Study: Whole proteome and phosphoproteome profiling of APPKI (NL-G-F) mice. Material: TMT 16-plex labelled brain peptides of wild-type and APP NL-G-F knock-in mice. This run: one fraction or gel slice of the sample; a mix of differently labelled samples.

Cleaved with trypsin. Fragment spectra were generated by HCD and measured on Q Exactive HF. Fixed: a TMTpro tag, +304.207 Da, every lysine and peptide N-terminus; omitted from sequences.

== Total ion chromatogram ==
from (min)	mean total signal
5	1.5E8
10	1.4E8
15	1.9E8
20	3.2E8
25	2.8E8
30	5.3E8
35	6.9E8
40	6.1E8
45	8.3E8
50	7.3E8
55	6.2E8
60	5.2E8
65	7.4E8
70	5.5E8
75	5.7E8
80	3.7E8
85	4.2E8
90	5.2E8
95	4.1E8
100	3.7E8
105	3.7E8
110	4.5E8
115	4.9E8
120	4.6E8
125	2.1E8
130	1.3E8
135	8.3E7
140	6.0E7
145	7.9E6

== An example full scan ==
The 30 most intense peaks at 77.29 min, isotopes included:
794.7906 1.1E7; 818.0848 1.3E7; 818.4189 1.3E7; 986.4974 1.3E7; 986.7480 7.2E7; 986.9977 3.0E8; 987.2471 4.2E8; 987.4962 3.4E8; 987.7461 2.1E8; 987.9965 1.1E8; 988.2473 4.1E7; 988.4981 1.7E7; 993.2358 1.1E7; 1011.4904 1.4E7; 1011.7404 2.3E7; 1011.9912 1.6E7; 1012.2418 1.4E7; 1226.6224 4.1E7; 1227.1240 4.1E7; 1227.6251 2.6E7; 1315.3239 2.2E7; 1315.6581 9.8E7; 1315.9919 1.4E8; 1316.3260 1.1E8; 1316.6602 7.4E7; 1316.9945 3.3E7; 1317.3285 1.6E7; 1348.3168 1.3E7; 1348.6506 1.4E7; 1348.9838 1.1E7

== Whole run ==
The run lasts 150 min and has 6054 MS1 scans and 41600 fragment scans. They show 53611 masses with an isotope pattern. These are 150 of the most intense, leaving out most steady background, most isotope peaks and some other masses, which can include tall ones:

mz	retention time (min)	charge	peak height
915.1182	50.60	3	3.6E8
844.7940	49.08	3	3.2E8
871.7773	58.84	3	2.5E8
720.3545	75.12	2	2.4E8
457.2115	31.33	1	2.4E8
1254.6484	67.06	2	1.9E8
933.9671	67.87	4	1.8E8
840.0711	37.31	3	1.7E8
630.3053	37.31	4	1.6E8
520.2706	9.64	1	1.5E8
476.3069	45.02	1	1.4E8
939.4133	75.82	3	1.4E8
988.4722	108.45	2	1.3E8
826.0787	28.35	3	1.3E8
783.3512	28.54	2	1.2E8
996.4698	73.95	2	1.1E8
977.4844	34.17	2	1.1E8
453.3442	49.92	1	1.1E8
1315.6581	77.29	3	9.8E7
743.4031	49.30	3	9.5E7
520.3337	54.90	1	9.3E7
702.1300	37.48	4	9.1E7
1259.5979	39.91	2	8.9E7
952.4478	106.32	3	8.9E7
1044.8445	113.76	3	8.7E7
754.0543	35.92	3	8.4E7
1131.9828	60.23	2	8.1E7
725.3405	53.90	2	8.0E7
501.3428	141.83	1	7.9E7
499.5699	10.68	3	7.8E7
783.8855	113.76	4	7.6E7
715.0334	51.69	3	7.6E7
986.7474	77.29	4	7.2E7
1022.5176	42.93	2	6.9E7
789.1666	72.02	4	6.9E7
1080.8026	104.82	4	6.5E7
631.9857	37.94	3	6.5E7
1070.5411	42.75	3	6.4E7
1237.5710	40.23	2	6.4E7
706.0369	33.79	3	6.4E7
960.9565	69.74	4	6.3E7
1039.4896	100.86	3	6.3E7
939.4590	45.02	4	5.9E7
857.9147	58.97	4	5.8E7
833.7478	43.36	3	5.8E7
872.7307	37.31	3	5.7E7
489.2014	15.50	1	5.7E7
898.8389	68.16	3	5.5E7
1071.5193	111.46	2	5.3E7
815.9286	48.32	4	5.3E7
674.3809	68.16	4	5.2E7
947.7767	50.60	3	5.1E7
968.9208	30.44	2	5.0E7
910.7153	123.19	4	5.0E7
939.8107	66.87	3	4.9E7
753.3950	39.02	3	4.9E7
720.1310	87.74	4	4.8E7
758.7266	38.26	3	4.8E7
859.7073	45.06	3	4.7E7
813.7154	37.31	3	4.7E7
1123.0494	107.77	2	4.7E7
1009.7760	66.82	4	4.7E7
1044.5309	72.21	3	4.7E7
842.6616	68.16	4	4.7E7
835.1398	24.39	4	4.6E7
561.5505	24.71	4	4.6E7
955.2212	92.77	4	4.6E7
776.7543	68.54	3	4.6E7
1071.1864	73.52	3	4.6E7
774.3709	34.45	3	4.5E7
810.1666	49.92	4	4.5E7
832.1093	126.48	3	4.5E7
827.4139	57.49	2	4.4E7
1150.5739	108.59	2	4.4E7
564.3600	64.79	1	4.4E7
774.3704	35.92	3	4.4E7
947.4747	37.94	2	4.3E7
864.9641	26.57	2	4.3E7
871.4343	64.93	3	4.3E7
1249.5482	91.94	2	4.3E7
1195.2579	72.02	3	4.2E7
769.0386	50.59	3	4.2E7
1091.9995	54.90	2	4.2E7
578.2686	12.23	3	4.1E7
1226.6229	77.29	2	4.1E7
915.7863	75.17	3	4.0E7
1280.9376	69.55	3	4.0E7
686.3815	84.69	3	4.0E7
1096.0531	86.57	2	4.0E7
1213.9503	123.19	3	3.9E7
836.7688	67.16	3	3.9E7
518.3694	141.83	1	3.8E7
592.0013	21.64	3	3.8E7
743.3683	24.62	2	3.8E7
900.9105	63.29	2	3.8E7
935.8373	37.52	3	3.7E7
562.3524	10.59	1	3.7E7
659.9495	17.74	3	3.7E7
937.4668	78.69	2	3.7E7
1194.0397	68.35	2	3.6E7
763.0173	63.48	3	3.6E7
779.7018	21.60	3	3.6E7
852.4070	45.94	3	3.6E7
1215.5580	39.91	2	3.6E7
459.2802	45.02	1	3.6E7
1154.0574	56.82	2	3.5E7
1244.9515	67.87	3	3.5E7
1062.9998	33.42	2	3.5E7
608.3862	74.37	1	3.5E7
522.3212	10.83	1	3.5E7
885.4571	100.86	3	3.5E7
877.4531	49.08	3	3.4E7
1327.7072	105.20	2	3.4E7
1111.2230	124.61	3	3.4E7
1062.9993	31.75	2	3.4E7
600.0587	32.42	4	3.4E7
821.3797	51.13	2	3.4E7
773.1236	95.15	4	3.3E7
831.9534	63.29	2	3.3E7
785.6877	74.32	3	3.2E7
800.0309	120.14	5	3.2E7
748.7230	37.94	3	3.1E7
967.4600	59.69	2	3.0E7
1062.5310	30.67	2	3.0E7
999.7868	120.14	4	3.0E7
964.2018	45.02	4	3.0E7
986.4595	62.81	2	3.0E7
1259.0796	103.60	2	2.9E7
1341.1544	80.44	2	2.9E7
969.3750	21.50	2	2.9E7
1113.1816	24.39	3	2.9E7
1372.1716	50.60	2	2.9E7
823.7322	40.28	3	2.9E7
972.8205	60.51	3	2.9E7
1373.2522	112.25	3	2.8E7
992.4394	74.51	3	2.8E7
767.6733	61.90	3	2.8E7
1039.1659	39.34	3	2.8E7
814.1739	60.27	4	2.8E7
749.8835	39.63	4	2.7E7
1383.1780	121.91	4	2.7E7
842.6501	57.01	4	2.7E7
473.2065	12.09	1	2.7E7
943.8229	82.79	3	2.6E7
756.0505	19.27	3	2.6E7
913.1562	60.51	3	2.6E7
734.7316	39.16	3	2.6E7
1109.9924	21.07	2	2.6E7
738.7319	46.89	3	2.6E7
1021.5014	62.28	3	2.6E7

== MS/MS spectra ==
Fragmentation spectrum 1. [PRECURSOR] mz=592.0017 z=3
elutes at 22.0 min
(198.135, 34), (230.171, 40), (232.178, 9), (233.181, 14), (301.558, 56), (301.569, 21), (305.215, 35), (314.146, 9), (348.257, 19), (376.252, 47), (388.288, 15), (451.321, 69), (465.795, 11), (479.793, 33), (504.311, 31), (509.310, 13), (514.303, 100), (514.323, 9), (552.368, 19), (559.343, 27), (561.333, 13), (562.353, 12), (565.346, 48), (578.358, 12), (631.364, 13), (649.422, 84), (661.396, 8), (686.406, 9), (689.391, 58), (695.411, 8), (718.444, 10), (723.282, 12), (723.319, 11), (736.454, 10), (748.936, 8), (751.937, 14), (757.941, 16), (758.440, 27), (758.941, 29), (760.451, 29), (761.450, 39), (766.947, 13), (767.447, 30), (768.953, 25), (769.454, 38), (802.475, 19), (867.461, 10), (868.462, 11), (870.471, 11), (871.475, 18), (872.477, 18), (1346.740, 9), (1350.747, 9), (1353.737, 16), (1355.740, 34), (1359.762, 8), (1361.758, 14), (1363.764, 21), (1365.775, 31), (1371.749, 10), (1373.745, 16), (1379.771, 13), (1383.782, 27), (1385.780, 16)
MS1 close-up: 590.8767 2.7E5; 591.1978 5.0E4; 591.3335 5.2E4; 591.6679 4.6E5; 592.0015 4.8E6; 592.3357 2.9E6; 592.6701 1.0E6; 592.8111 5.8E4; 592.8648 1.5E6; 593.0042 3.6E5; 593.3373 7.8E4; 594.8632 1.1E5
Identified fragments:
* 451.321 = y1 +K
* 552.368 = y2 +T
* 649.422 = y3 +P
* 376.252 = b1 +A
* 504.311 = b2 +Q
* 561.333 = b3 +G
* 689.391 = b4 +Q
* 802.475 = b5 +I
* 479.793 = b6(2+) +R
* 718.444 = y4-H3PO4
* 514.303 = b7-H3PO4(2+)
* 348.257 = a1
* 661.396 = a4
* 559.343 = p-H3PO4(3+)
* 314.146 = QGQ internal
* 305.215 = intact tag
Putative peptide: AQGQIRS[Phospho]PTK
Conf.: high

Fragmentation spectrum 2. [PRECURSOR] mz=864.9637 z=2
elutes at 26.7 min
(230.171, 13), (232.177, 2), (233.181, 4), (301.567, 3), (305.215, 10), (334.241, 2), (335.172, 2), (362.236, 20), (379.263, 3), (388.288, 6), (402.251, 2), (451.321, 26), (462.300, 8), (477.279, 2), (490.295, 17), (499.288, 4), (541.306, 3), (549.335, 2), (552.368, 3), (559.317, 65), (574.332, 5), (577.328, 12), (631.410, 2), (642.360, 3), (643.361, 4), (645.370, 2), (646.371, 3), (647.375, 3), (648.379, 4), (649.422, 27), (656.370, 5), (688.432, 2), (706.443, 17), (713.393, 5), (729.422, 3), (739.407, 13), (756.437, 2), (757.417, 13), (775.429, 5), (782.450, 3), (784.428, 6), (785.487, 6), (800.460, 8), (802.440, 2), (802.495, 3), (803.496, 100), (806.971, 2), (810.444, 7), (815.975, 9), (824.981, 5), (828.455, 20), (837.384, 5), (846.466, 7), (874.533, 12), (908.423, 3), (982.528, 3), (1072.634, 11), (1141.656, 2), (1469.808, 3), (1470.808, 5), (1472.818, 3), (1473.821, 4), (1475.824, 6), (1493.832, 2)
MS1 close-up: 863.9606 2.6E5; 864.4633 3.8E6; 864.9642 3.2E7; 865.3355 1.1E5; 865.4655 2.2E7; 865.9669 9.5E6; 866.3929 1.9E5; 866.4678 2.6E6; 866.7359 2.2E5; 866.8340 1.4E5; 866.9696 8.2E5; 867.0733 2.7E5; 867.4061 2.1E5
Identified fragments:
* 451.321 = y1 +K
* 552.368 = y2 +T
* 649.422 = y3 +P
* 706.443 = y4 +G
* 803.496 = y5 +P
* 402.251 = y5(2+)
* 874.533 = y6 +A
* 1072.634 = y8 +PT
* 362.236 = b1 +G
* 490.295 = b2 +Q
* 631.410 = y3-H2O
* 688.432 = y4-H2O
* 785.487 = y5-H2O
* 1141.656 = y9-H3PO4
* 559.317 = b3-H3PO4
* 656.370 = b4-H3PO4
* 757.417 = b5-H3PO4
* 837.384 = b5-H2O
* 828.455 = b6-H3PO4
* 908.423 = b6-H2O
* 982.528 = b8-H3PO4
* 334.241 = a1
* 462.300 = a2
* 815.975 = p-H3PO4(2+)
* 305.215 = intact tag
Putative peptide: GQS[Phospho]PTAPGPTK
Conf.: high

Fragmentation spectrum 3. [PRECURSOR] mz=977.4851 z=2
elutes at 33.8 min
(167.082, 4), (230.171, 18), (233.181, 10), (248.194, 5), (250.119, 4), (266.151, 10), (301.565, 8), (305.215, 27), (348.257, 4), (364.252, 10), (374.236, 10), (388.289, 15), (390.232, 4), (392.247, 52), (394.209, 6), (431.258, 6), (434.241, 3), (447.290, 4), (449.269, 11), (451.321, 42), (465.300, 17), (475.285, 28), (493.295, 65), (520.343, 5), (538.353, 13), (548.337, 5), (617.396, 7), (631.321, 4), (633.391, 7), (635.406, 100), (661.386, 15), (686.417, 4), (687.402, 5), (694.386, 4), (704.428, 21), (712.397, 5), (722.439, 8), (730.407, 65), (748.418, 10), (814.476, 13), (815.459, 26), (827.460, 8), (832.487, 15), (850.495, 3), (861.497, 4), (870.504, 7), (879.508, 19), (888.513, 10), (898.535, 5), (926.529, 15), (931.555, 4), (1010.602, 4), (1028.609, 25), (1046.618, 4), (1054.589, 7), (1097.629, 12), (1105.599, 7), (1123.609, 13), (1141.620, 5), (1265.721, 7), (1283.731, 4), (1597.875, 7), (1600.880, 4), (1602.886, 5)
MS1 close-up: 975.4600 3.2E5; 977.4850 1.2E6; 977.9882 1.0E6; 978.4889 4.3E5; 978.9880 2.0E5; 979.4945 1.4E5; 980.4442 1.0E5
Identified fragments:
* 451.321 = y1 +K
* 538.353 = y2 +S
* 635.406 = y3 +P
* 392.247 = b1 +S
* 493.295 = b2 +T
* 661.386 = b4 +PA
* 520.343 = y2-H2O
* 617.396 = y3-H2O
* 704.428 = y4-H3PO4
* 832.487 = y5-H3PO4
* 931.555 = y6-H3PO4
* 1028.609 = y7-H3PO4
* 475.285 = b2-H2O
* 730.407 = b5-H3PO4
* 827.460 = b6-H3PO4
* 926.529 = b7-H3PO4
* 1054.589 = b8-H3PO4
* 364.252 = a1
* 465.300 = a2
* 633.391 = a4
* 305.215 = intact tag
Putative peptide: STPAS[Phospho]PVQS[Phospho]PSK
Conf.: high

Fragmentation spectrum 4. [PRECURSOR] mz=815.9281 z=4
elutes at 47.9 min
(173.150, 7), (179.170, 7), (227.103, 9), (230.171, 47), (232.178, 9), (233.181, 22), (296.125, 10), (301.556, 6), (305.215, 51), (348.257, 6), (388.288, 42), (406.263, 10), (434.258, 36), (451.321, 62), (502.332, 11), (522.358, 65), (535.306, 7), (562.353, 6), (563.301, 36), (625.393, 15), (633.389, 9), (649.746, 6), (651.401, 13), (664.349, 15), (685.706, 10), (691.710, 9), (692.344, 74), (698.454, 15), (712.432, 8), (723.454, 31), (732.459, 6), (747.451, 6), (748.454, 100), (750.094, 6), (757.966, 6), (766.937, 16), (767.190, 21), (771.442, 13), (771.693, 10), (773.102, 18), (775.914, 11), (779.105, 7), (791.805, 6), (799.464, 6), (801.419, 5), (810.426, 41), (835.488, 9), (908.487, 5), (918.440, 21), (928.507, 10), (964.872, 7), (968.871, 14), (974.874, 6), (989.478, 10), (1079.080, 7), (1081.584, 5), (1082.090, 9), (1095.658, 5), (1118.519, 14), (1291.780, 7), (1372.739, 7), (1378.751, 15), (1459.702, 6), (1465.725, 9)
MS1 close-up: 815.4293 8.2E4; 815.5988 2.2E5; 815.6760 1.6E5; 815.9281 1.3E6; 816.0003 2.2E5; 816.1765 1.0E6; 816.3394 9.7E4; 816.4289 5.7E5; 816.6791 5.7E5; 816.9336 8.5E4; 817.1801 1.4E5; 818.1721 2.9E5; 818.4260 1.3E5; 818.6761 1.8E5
Identified fragments:
* 451.321 = y1 +K
* 522.358 = y2 +A
* 651.401 = y3 +E
* 748.454 = y4 +P
* 434.258 = b1 +E
* 563.301 = b2 +E
* 692.344 = b3 +E
* 918.440 = b5 +PE
* 989.478 = b6 +A
* 1118.519 = b7 +E
* 775.914 = b8(2+) +K
* 633.389 = y3-H2O
* 625.393 = y6-H3PO4(2+)
* 723.454 = y8-H3PO4(2+)
* 810.426 = b9-H3PO4(2+)
* 908.487 = b11-H3PO4(2+)
* 406.263 = a1
* 535.306 = a2
* 664.349 = a3
* 227.103 = EP internal
* 562.353 = EK internal
* 305.215 = intact tag
Putative peptide: EEEPEAEKS[Phospho]PVKS[Phospho]PEAK
Conf.: high

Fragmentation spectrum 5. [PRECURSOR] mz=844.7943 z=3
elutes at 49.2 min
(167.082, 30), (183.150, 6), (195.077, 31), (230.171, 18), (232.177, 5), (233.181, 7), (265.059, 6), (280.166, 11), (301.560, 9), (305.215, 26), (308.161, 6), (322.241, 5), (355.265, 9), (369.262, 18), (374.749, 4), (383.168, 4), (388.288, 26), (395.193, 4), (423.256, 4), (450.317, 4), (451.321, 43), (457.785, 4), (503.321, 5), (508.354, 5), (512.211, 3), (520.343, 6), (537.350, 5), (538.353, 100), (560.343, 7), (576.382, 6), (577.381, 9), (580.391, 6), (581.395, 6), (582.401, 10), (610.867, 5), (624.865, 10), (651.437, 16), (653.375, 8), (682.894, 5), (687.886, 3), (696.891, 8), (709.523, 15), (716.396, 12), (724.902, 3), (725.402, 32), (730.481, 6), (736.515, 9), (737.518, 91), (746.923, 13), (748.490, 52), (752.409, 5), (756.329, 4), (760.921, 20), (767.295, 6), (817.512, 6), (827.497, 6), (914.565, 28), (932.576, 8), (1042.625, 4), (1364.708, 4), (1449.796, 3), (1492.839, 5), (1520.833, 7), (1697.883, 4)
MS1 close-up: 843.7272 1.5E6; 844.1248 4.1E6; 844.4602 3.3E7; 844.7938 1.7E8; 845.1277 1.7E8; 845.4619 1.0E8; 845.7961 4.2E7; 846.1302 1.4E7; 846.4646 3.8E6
Identified fragments:
* 451.321 = y1 +K
* 538.353 = y2 +S
* 651.437 = y3 +L
* 748.490 = y4 +P
* 374.749 = y4(2+)
* 737.518 = b1 +K
* 369.262 = b1(2+)
* 503.321 = b4(2+) +PGN
* 560.343 = b5(2+) +N
* 624.865 = b6(2+) +E
* 653.375 = b7(2+) +G
* 696.891 = b8(2+) +S
* 1449.796 = b9 +G
* 725.402 = b9(2+)
* 1520.833 = b10 +A
* 760.921 = b10(2+)
* 520.343 = y2-H2O
* 730.481 = y4-H2O
* 817.512 = y5-H3PO4
* 914.565 = y6-H3PO4
* 457.785 = y6-H3PO4(2+)
* 1042.625 = y8-H3PO4
* 1697.883 = y15-H3PO4
* 687.886 = b8-H2O(2+)
* 716.396 = b9-H2O(2+)
* 752.409 = b10-NH3(2+)
* 709.523 = a1
* 1492.839 = a10
* 265.059 = PS[Phospho] internal
* 383.168 = PGNN internal
* 512.211 = PGNNE internal
* 305.215 = intact tag
Putative peptide: KPGNNEGSGAPS[Phospho]PLSK
Conf.: high

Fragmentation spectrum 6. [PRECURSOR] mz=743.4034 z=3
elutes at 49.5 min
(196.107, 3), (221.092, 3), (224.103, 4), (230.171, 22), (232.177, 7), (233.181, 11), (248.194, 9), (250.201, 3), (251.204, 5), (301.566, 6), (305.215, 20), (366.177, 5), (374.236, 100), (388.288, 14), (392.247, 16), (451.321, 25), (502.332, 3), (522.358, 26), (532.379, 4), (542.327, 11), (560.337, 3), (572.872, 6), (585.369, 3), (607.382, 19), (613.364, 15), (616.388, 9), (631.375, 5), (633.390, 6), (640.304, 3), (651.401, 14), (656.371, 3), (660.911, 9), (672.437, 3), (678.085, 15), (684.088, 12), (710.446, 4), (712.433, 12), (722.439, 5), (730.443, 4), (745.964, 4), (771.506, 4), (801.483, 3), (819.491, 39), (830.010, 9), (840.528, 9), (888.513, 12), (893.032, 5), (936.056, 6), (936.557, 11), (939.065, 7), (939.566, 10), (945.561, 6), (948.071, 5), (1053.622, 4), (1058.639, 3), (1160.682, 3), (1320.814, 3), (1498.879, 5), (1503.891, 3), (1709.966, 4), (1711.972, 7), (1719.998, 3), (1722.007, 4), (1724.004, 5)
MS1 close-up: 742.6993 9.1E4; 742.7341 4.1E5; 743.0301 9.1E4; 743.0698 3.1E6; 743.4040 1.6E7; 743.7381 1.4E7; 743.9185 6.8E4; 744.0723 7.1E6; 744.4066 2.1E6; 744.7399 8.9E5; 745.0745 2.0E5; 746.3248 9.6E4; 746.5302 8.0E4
Identified fragments:
* 451.321 = y1 +K
* 522.358 = y2 +A
* 651.401 = y3 +E
* 722.439 = y4 +A
* 819.491 = y5 +P
* 640.304 = b3 +S[Phospho]PA
* 633.390 = y3-H2O
* 801.483 = y5-H2O
* 888.513 = y6-H3PO4
* 1320.814 = y7-H3PO4
* 660.911 = y7-H3PO4(2+)
* 710.446 = y8-H3PO4(2+)
* 745.964 = y9-H3PO4(2+)
* 830.010 = y11-H3PO4(2+)
* 542.327 = b3-H3PO4
* 613.364 = b4-H3PO4
* 712.433 = b5-H3PO4
* 572.872 = b6-H3PO4(2+)
* 656.371 = b7-H3PO4(2+)
* 771.506 = PAAVK internal
* 305.215 = intact tag
Putative peptide: S[Phospho]PAAVKS[Phospho]PAEAK
Conf.: high

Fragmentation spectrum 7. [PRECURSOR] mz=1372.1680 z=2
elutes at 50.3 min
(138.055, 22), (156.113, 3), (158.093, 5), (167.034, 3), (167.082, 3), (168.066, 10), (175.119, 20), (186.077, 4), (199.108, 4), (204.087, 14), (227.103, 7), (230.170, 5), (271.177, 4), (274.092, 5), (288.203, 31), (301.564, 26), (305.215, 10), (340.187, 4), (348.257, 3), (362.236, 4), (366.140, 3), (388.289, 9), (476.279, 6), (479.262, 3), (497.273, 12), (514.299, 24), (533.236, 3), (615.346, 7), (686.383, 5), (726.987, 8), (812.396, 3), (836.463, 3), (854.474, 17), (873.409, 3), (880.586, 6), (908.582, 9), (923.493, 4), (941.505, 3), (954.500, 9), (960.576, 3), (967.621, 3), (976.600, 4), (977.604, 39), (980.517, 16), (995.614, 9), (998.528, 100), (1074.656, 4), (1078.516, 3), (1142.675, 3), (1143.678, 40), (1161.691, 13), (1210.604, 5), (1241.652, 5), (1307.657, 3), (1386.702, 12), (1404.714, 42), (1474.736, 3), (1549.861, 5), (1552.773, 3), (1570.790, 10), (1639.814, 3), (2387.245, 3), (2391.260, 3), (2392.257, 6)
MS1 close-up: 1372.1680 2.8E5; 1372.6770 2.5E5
Identified fragments:
* 175.119 = y1 +R
* 288.203 = y2 +I
* 514.299 = y4 +PE
* 615.346 = y5 +T
* 686.383 = y6 +A
* 854.474 = y8 +PA
* 941.505 = y9 +S
* 998.528 = y10 +G
* 1210.604 = y12 +PD
* 1307.657 = y13 +P
* 1404.714 = y14 +P
* 362.236 = b1 +G
* 476.279 = b2 +N
* 908.582 = b3 +K
* 873.409 = b10(2+)
* 158.093 = y1-NH3
* 271.177 = y2-NH3
* 497.273 = y4-NH3
* 836.463 = y8-H2O
* 923.493 = y9-H2O
* 980.517 = y10-H2O
* 1386.702 = y14-H2O
* 1570.790 = y16-H3PO4
* 977.604 = b4-H3PO4
* 1074.656 = b5-H3PO4
* 1241.652 = b6-H3PO4
* 880.586 = a3
* 199.108 = TP internal
* 227.103 = PE internal
* 340.187 = PEI internal
* 305.215 = intact tag
Putative peptide: GNKS[Phospho]PS[Phospho]PPPDGSPAATPEIR
Conf.: high

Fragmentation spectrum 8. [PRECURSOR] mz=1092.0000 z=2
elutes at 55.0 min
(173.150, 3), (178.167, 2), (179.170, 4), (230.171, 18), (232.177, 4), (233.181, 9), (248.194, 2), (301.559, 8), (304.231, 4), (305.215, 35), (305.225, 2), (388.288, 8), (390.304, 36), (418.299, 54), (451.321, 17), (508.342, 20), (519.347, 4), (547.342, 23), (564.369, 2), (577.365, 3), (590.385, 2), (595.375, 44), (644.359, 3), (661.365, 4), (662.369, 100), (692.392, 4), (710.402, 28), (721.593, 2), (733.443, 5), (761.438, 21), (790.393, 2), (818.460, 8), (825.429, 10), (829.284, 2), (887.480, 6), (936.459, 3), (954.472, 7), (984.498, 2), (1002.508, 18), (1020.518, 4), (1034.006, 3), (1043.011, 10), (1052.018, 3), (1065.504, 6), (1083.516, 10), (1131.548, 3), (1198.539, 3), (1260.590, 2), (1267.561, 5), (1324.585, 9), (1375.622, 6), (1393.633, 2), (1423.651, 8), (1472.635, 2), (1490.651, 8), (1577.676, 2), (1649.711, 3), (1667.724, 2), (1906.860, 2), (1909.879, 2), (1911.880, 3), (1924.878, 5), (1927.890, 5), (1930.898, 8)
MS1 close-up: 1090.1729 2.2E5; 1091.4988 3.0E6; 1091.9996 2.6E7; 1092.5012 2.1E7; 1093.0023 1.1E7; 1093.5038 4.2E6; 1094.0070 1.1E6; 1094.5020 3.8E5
Identified fragments:
* 451.321 = y1 +K
* 508.342 = y2 +G
* 595.375 = y3 +S
* 710.402 = y4 +D
* 825.429 = y5 +D
* 954.472 = y6 +E
* 1083.516 = y7 +E
* 1198.539 = y8 +D
* 418.299 = b1 +I
* 547.342 = b2 +E
* 662.369 = b3 +D
* 761.438 = b4 +V
* 818.460 = b5 +G
* 577.365 = y3-H2O
* 692.392 = y4-H2O
* 936.459 = y6-H2O
* 1065.504 = y7-H2O
* 1267.561 = y9-H3PO4
* 1324.585 = y10-H3PO4
* 1423.651 = y11-H3PO4
* 1667.724 = y13-H3PO4
* 644.359 = b3-H2O
* 887.480 = b6-H3PO4
* 1002.508 = b7-H3PO4
* 1131.548 = b8-H3PO4
* 1260.590 = b9-H3PO4
* 1375.622 = b10-H3PO4
* 1490.651 = b11-H3PO4
* 1577.676 = b12-H3PO4
* 390.304 = a1
* 519.347 = a2
* 733.443 = a4
* 1043.011 = p-H3PO4(2+)
* 305.215 = intact tag
Putative peptide: IEDVGS[Phospho]DEEDDSGK
Conf.: high

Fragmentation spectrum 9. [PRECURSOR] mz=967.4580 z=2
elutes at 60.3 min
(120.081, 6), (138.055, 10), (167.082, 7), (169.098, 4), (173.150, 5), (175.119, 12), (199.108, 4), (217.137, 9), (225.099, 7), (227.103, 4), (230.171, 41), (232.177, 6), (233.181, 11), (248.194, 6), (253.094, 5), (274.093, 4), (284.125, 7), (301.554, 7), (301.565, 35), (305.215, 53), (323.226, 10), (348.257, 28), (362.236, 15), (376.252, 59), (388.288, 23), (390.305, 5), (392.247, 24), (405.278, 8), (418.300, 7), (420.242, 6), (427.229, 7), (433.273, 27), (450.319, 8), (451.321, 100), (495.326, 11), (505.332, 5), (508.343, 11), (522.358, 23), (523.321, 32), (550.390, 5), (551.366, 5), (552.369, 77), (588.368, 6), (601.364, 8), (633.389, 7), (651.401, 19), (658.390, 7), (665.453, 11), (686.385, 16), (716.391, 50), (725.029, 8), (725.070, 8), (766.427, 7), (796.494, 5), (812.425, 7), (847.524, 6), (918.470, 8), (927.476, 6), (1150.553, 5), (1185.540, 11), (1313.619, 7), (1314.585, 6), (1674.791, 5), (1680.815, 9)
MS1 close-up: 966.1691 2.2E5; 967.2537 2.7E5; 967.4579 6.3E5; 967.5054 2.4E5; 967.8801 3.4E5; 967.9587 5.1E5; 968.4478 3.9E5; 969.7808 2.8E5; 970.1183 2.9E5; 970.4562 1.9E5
Identified fragments:
* 451.321 = y1 +K
* 522.358 = y2 +A
* 651.401 = y3 +E
* 766.427 = y4 +D
* 376.252 = b1 +A
* 523.321 = b2 +F
* 686.385 = b3 +Y
* 505.332 = y2-NH3
* 633.389 = y3-H2O
* 1150.553 = y8-H3PO4
* 1313.619 = y9-H3PO4
* 812.425 = b5-H3PO4
* 1185.540 = b8-H3PO4
* 1314.585 = b9-H3PO4
* 348.257 = a1
* 495.326 = a2
* 658.390 = a3
* 918.470 = p-H3PO4(2+)
* 120.081 = F immonium
* 305.215 = intact tag
Putative peptide: AFYGS[Phospho]EEDEAK
Conf.: high

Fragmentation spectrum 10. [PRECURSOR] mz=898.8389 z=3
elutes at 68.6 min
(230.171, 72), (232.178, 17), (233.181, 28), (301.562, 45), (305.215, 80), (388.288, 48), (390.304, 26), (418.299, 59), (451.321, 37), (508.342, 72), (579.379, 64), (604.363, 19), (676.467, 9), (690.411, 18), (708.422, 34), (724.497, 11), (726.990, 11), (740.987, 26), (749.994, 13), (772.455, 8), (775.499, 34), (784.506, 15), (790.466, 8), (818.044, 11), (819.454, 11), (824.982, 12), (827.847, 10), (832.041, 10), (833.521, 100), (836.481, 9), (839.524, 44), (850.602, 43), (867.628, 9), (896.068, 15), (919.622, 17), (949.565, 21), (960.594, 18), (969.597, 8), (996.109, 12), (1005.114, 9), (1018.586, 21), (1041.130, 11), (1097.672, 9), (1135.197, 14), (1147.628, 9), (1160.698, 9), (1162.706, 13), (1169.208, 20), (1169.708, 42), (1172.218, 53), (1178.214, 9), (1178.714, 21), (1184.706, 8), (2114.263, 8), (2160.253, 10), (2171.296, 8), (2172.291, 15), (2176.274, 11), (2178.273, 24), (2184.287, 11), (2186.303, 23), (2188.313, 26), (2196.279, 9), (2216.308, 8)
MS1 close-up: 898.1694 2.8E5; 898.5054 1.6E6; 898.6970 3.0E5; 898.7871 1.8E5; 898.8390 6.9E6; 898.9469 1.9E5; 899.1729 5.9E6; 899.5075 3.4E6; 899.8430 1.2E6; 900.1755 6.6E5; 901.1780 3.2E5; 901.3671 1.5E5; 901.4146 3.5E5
Identified fragments:
* 451.321 = y1 +K
* 508.342 = y2 +G
* 579.379 = y3 +A
* 708.422 = y4 +E
* 836.481 = y5 +Q
* 949.565 = y6 +L
* 418.299 = b1 +L
* 850.602 = b2 +K
* 690.411 = y4-H2O
* 819.454 = y5-NH3
* 1018.586 = y7-H3PO4
* 1147.628 = y8-H3PO4
* 790.466 = y9-H3PO4(2+)
* 919.622 = b3-H3PO4
* 676.467 = b4-H3PO4(2+)
* 740.987 = b5-H3PO4(2+)
* 390.304 = a1
* 305.215 = intact tag
Putative peptide: LKS[Phospho]KES[Phospho]LQEAGK
Conf.: high

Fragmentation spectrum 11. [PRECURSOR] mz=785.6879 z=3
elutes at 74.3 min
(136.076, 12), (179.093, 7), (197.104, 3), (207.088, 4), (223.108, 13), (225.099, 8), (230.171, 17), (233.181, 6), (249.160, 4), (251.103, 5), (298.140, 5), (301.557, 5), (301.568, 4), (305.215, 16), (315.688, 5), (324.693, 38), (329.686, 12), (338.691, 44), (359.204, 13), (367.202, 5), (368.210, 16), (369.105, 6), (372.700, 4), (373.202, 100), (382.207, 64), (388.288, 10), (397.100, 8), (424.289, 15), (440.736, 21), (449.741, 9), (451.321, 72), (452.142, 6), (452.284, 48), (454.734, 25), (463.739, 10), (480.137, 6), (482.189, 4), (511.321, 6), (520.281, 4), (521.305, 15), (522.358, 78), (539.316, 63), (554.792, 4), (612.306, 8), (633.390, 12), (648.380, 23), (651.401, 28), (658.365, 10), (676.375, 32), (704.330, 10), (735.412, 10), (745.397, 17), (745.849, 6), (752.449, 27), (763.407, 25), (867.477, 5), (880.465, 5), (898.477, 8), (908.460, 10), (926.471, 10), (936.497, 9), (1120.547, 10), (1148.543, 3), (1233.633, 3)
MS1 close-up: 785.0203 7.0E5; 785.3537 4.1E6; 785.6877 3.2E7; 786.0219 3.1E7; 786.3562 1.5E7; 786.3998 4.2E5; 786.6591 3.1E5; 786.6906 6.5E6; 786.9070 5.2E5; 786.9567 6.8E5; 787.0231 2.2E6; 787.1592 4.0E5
Identified fragments:
* 451.321 = y1 +K
* 522.358 = y2 +A
* 651.401 = y3 +E
* 752.449 = y4 +T
* 867.477 = y5 +D
* 452.284 = b1 +F
* 539.316 = b2 +S
* 676.375 = b3 +H
* 338.691 = b3(2+)
* 763.407 = b4 +S
* 382.207 = b4(2+)
* 926.471 = b5 +Y
* 463.739 = b5(2+)
* 520.281 = b6(2+) +L
* 633.390 = y3-H2O
* 936.497 = y6-H3PO4
* 521.305 = b2-H2O
* 658.365 = b3-H2O
* 329.686 = b3-H2O(2+)
* 745.397 = b4-H2O
* 373.202 = b4-H2O(2+)
* 908.460 = b5-H2O
* 454.734 = b5-H2O(2+)
* 554.792 = b7-H3PO4(2+)
* 612.306 = b8-H3PO4(2+)
* 424.289 = a1
* 511.321 = a2
* 648.380 = a3
* 735.412 = a4
* 898.477 = a5
* 197.104 = SH-CO internal
* 207.088 = SH-H2O internal
* 223.108 = SY-CO internal
* 225.099 = SH internal
* 251.103 = SY internal
* 136.076 = Y immonium
* 305.215 = intact tag
Putative peptide: FSHSYLS[Phospho]DS[Phospho]DTEAK
Conf.: high

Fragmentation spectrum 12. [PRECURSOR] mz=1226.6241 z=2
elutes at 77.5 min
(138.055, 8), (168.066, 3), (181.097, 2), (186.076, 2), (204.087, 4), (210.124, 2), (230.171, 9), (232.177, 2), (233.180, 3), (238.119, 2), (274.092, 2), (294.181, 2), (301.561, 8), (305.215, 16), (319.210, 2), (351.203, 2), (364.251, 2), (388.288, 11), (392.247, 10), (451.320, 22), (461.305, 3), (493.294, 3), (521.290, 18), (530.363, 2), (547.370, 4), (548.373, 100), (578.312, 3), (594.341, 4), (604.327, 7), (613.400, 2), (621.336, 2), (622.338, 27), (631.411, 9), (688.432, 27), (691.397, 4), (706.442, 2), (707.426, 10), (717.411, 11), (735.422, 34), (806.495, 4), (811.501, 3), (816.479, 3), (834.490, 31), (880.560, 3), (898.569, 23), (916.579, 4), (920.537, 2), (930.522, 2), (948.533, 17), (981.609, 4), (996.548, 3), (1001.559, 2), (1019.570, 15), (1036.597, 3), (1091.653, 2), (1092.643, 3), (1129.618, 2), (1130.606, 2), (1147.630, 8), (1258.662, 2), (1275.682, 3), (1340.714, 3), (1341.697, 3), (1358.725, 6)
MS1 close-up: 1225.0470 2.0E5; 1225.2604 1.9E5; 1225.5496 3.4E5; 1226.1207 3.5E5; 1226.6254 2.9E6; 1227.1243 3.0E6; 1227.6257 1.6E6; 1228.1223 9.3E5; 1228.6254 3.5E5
Identified fragments:
* 451.320 = y1 +K
* 548.373 = y2 +P
* 996.548 = y6
* 392.247 = b1 +S
* 521.290 = b2 +E
* 622.338 = b3 +T
* 735.422 = b4 +L
* 834.490 = b5 +V
* 948.533 = b6 +N
* 1019.570 = b7 +A
* 1147.630 = b8 +Q
* 1275.682 = b9 +Q
* 530.363 = y2-H2O
* 631.411 = y3-H3PO4
* 688.432 = y4-H3PO4
* 898.569 = y6-H3PO4
* 604.327 = b3-H2O
* 717.411 = b4-H2O
* 816.479 = b5-H2O
* 930.522 = b6-H2O
* 1001.559 = b7-H2O
* 1129.618 = b8-H2O
* 1130.606 = b8-NH3
* 1258.662 = b9-NH3
* 1358.725 = b10-H3PO4
* 364.251 = a1
* 493.294 = a2
* 594.341 = a3
* 707.426 = a4
* 806.495 = a5
* 920.537 = a6
* 305.215 = intact tag
Putative peptide: SETLVNAQQT[Phospho]PLGT[Phospho]PK
Conf.: high

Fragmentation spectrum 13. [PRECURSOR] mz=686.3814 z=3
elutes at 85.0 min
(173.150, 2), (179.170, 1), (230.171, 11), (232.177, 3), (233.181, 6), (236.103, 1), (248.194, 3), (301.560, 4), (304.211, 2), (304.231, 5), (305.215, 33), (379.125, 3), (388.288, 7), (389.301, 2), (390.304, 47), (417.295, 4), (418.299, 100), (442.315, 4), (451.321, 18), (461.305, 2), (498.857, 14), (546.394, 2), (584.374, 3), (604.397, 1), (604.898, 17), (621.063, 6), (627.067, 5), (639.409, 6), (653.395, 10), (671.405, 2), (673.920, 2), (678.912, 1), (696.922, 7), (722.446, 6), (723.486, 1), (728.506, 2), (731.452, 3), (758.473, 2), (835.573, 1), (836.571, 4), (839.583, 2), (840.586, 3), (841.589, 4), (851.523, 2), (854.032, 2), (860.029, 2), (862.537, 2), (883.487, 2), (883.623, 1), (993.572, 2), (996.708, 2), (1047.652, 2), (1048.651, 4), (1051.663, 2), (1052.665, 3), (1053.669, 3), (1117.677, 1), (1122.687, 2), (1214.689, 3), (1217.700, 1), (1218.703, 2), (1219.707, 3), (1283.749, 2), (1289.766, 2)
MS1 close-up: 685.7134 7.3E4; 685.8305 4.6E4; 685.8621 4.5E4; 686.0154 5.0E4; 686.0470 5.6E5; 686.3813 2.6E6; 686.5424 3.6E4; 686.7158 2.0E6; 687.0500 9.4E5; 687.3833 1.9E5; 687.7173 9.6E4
Identified fragments:
* 451.321 = y1 +K
* 883.623 = y2 +K
* 442.315 = y2(2+)
* 996.708 = y3 +L
* 498.857 = y3(2+)
* 604.898 = y5(2+) +PD
* 418.299 = b1 +I
* 639.409 = y6-H3PO4(2+)
* 584.374 = b3-H3PO4
* 390.304 = a1
* 546.394 = LK internal
* 758.473 = PDLK internal
* 305.215 = intact tag
Putative peptide: IPS[Phospho]S[Phospho]PDLKK
Conf.: high

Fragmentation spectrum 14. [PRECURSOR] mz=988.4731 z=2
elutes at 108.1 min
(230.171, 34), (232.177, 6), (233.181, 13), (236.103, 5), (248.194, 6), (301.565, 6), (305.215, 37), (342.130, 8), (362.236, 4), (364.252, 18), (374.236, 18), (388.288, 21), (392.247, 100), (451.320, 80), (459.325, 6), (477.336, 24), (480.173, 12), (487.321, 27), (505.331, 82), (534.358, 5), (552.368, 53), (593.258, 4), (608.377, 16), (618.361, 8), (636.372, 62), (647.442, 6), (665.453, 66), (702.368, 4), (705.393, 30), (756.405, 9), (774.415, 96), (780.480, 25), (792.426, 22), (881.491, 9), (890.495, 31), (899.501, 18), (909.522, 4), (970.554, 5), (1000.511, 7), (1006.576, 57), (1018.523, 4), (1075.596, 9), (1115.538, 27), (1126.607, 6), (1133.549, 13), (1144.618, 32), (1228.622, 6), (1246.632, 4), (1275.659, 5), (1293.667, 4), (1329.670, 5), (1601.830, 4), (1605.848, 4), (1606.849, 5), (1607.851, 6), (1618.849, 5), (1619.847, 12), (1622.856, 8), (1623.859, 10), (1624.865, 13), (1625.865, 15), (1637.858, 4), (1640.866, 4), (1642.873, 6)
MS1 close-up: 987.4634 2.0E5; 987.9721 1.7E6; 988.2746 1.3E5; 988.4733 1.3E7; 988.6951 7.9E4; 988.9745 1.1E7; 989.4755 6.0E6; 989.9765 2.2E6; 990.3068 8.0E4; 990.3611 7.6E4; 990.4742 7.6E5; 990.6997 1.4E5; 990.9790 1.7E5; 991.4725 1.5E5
Identified fragments:
* 451.320 = y1 +K
* 552.368 = y2 +T
* 665.453 = y3 +L
* 780.480 = y4 +D
* 909.522 = y5 +E
* 1006.576 = y6 +P
* 392.247 = b1 +S
* 505.331 = b2 +L
* 636.372 = b3 +M
* 534.358 = y2-H2O
* 647.442 = y3-H2O
* 1075.596 = y7-H3PO4
* 487.321 = b2-H2O
* 618.361 = b3-H2O
* 705.393 = b4-H3PO4
* 364.252 = a1
* 477.336 = a2
* 608.377 = a3
* 342.130 = PED internal
* 305.215 = intact tag
Putative peptide: SLMS[Phospho]S[Phospho]PEDLTK
Conf.: high

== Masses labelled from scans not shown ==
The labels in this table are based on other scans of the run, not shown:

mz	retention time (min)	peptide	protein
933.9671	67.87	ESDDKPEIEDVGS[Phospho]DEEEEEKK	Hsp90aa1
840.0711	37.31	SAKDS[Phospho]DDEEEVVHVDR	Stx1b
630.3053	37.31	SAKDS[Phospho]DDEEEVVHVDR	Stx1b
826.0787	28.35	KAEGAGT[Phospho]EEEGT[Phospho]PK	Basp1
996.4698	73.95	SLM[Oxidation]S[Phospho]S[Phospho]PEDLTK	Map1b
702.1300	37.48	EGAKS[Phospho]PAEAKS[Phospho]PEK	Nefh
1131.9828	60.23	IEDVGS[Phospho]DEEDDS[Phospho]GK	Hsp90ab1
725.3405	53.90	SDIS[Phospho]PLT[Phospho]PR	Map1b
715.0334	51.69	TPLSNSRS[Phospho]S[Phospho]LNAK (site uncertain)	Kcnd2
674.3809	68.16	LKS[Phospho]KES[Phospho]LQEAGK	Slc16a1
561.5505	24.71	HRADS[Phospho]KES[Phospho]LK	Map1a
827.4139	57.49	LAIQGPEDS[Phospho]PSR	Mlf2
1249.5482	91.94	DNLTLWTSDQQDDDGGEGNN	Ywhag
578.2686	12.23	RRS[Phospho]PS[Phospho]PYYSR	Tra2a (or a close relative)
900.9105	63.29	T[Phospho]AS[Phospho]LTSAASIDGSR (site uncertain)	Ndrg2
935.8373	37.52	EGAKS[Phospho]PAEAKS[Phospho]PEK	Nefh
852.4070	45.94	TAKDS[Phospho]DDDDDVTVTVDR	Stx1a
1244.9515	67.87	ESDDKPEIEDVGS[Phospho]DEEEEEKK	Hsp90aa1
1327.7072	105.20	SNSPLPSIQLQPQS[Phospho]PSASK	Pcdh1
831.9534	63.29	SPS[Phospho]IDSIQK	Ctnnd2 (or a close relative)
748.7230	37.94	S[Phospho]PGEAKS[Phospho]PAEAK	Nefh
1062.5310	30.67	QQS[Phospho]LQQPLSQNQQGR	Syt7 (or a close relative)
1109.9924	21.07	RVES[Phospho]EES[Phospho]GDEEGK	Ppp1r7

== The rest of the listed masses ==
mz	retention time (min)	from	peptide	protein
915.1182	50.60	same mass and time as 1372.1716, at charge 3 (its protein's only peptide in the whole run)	GNKS[Phospho]PS[Phospho]PPPDGSPAATPEIR	Bin1 (rests on one peptide)
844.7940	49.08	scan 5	KPGNNEGSGAPS[Phospho]PLSK	Snap91
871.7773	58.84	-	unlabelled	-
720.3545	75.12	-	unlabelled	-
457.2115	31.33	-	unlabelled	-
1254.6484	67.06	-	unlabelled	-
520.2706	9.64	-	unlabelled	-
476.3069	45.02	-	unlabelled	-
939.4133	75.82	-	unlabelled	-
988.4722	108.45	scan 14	SLMS[Phospho]S[Phospho]PEDLTK	Map1b
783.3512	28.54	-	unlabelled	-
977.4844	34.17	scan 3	STPAS[Phospho]PVQS[Phospho]PSK	Add2
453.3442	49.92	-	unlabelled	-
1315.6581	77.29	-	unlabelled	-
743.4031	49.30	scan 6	S[Phospho]PAAVKS[Phospho]PAEAK	Nefh
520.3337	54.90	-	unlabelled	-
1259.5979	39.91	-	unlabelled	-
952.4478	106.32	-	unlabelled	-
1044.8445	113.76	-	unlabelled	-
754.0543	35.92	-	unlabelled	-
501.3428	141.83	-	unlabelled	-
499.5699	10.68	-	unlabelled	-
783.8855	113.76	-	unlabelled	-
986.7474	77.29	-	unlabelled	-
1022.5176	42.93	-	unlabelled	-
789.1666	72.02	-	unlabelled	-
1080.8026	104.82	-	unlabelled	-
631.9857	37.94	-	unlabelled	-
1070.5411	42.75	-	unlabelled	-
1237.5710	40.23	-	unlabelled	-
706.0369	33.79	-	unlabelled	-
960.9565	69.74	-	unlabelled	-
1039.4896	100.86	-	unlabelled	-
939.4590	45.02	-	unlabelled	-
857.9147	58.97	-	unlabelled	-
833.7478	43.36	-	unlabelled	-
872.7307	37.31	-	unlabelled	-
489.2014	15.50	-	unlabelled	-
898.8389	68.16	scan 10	LKS[Phospho]KES[Phospho]LQEAGK	Slc16a1
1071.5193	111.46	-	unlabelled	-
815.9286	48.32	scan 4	EEEPEAEKS[Phospho]PVKS[Phospho]PEAK	Nefm
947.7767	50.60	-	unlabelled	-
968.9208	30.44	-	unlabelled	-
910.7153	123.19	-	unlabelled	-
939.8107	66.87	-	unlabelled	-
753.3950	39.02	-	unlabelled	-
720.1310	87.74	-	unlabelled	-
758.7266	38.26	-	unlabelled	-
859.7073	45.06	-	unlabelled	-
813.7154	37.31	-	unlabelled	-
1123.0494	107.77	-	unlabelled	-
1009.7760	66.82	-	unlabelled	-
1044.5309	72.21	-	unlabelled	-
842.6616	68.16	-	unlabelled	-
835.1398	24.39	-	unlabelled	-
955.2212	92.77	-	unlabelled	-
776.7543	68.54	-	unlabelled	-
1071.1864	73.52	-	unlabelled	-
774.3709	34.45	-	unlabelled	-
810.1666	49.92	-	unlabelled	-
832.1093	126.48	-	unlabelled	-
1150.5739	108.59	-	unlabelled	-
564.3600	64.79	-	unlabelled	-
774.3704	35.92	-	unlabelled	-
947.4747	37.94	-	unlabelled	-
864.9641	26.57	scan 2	GQS[Phospho]PTAPGPTK	Map6
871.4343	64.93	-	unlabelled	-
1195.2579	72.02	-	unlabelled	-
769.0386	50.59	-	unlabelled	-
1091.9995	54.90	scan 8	IEDVGS[Phospho]DEEDDSGK	Hsp90ab1
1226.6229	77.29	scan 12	SETLVNAQQT[Phospho]PLGT[Phospho]PK	Palm
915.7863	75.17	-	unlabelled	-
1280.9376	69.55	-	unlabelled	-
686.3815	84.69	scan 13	IPS[Phospho]S[Phospho]PDLKK	Kcna2
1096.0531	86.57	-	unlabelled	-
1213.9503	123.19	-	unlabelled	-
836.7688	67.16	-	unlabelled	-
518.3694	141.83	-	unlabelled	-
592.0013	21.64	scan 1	AQGQIRS[Phospho]PTK	Cap2
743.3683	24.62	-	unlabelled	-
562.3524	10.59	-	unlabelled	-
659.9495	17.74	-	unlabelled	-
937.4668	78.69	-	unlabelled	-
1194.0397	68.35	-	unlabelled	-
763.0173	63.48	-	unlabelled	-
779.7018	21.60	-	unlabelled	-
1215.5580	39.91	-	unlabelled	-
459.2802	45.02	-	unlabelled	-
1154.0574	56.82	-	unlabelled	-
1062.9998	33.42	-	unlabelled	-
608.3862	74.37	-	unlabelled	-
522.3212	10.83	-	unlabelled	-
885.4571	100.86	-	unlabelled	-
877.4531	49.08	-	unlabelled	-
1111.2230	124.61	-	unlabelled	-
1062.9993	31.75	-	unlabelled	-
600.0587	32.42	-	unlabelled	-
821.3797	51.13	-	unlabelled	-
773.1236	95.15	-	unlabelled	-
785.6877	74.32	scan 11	FSHSYLS[Phospho]DS[Phospho]DTEAK	Myo18a
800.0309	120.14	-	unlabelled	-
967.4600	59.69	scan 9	AFYGS[Phospho]EEDEAK	Ap3b2
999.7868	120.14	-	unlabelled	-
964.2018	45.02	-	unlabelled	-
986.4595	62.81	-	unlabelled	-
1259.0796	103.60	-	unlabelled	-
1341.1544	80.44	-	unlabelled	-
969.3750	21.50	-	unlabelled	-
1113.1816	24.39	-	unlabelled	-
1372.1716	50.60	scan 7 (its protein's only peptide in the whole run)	GNKS[Phospho]PS[Phospho]PPPDGSPAATPEIR	Bin1 (rests on one peptide)
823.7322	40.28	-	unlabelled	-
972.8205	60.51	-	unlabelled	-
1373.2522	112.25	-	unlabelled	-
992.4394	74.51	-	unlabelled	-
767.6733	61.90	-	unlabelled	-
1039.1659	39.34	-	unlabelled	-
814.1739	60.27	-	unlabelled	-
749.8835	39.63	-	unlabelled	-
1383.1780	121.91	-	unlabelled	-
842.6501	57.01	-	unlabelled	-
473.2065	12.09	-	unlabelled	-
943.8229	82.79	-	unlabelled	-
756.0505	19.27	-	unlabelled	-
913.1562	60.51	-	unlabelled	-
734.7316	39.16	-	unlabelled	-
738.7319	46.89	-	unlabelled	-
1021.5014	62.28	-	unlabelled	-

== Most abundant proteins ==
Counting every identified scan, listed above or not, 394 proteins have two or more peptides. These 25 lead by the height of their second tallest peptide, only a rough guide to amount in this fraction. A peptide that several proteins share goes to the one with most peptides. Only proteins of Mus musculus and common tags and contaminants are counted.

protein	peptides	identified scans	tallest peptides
Neurofilament heavy polypeptide (Nefh, P19246)	31	50	9.5E7 9.1E7 8.4E7
Microtubule-associated protein 1B (Map1b, P14873)	21	115	1.3E8 8.0E7 7.8E6
Heat shock protein HSP 90-alpha (Hsp90aa1, P07901)	5	23	3.5E8 3.5E7 1.8E6
Microtubule-associated protein 1A (Map1a, Q9QYR6)	22	40	4.6E7 2.2E7 8.4E6
Neural cell adhesion molecule 1 (Ncam1, P13595)	5	15	2.4E7 2.1E7 1.1E6
Isoform 4 of Synaptotagmin-7 (Syt7, Q9R0N7-4) (or a close relative)	5	9	3.0E7 2.1E7 1.8E6
Syntaxin-1A (Stx1a, O35526)	3	16	3.6E7 1.8E7 3.6E6
Paralemmin-1 (Palm, Q9Z0P4)	5	49	4.1E7 1.6E7 4.4E6
Heat shock protein HSP 90-beta (Hsp90ab1, P11499)	2	18	8.1E7 1.6E7
SH3-containing GRB2-like protein 3-interacting protein 1 (Sgip1, Q8VD37)	6	20	2.4E7 1.5E7 8.9E6
Potassium voltage-gated channel subfamily A member 2 (Kcna2, P63141)	3	15	4.0E7 1.5E7 0
Beta-adducin (Add2, Q9QYB8)	10	22	1.1E8 1.4E7 8.8E6
Microtubule-associated protein tau (Mapt, P10637)	12	70	1.2E8 1.3E7 3.9E6
Protein NDRG2 (Ndrg2, Q9QYG0)	2	78	3.8E7 1.2E7
Serine/arginine repetitive matrix protein 2 (Srrm2, Q8BTI8)	25	43	2.3E7 1.1E7 6.7E6
Microtubule-associated protein 2 (Map2, P20357)	17	42	1.5E7 1.0E7 5.6E6
Protein kinase C epsilon type (Prkce, P16054)	3	8	1.6E7 1.0E7 2.7E6
Protein phosphatase 1 regulatory subunit 7 (Ppp1r7, Q3UM45)	6	15	2.6E7 9.7E6 1.3E6
Tubulin polymerization-promoting protein (Tppp, Q7TQD2)	5	13	1.0E7 9.4E6 1.0E6
Capping protein inhibiting regulator of actin like (Cracdl, E9Q3M9)	4	13	9.3E6 9.0E6 0
Erythrocyte membrane protein band 4.1 like 1 (Epb41l1, E9PV14)	13	36	1.2E7 8.7E6 7.9E6
Calnexin (Canx, P35564)	2	17	3.9E7 8.1E6
Serine/arginine repetitive matrix protein 1 (Srrm1, Q52KI8)	17	37	1.3E7 7.3E6 3.4E6
Clathrin coat assembly protein AP180 (Snap91, Q61548)	3	9	3.2E8 7.2E6 0
Dynamin-1-like protein (Dnm1l, Q8K1M6)	3	7	9.0E6 7.2E6 2.6E6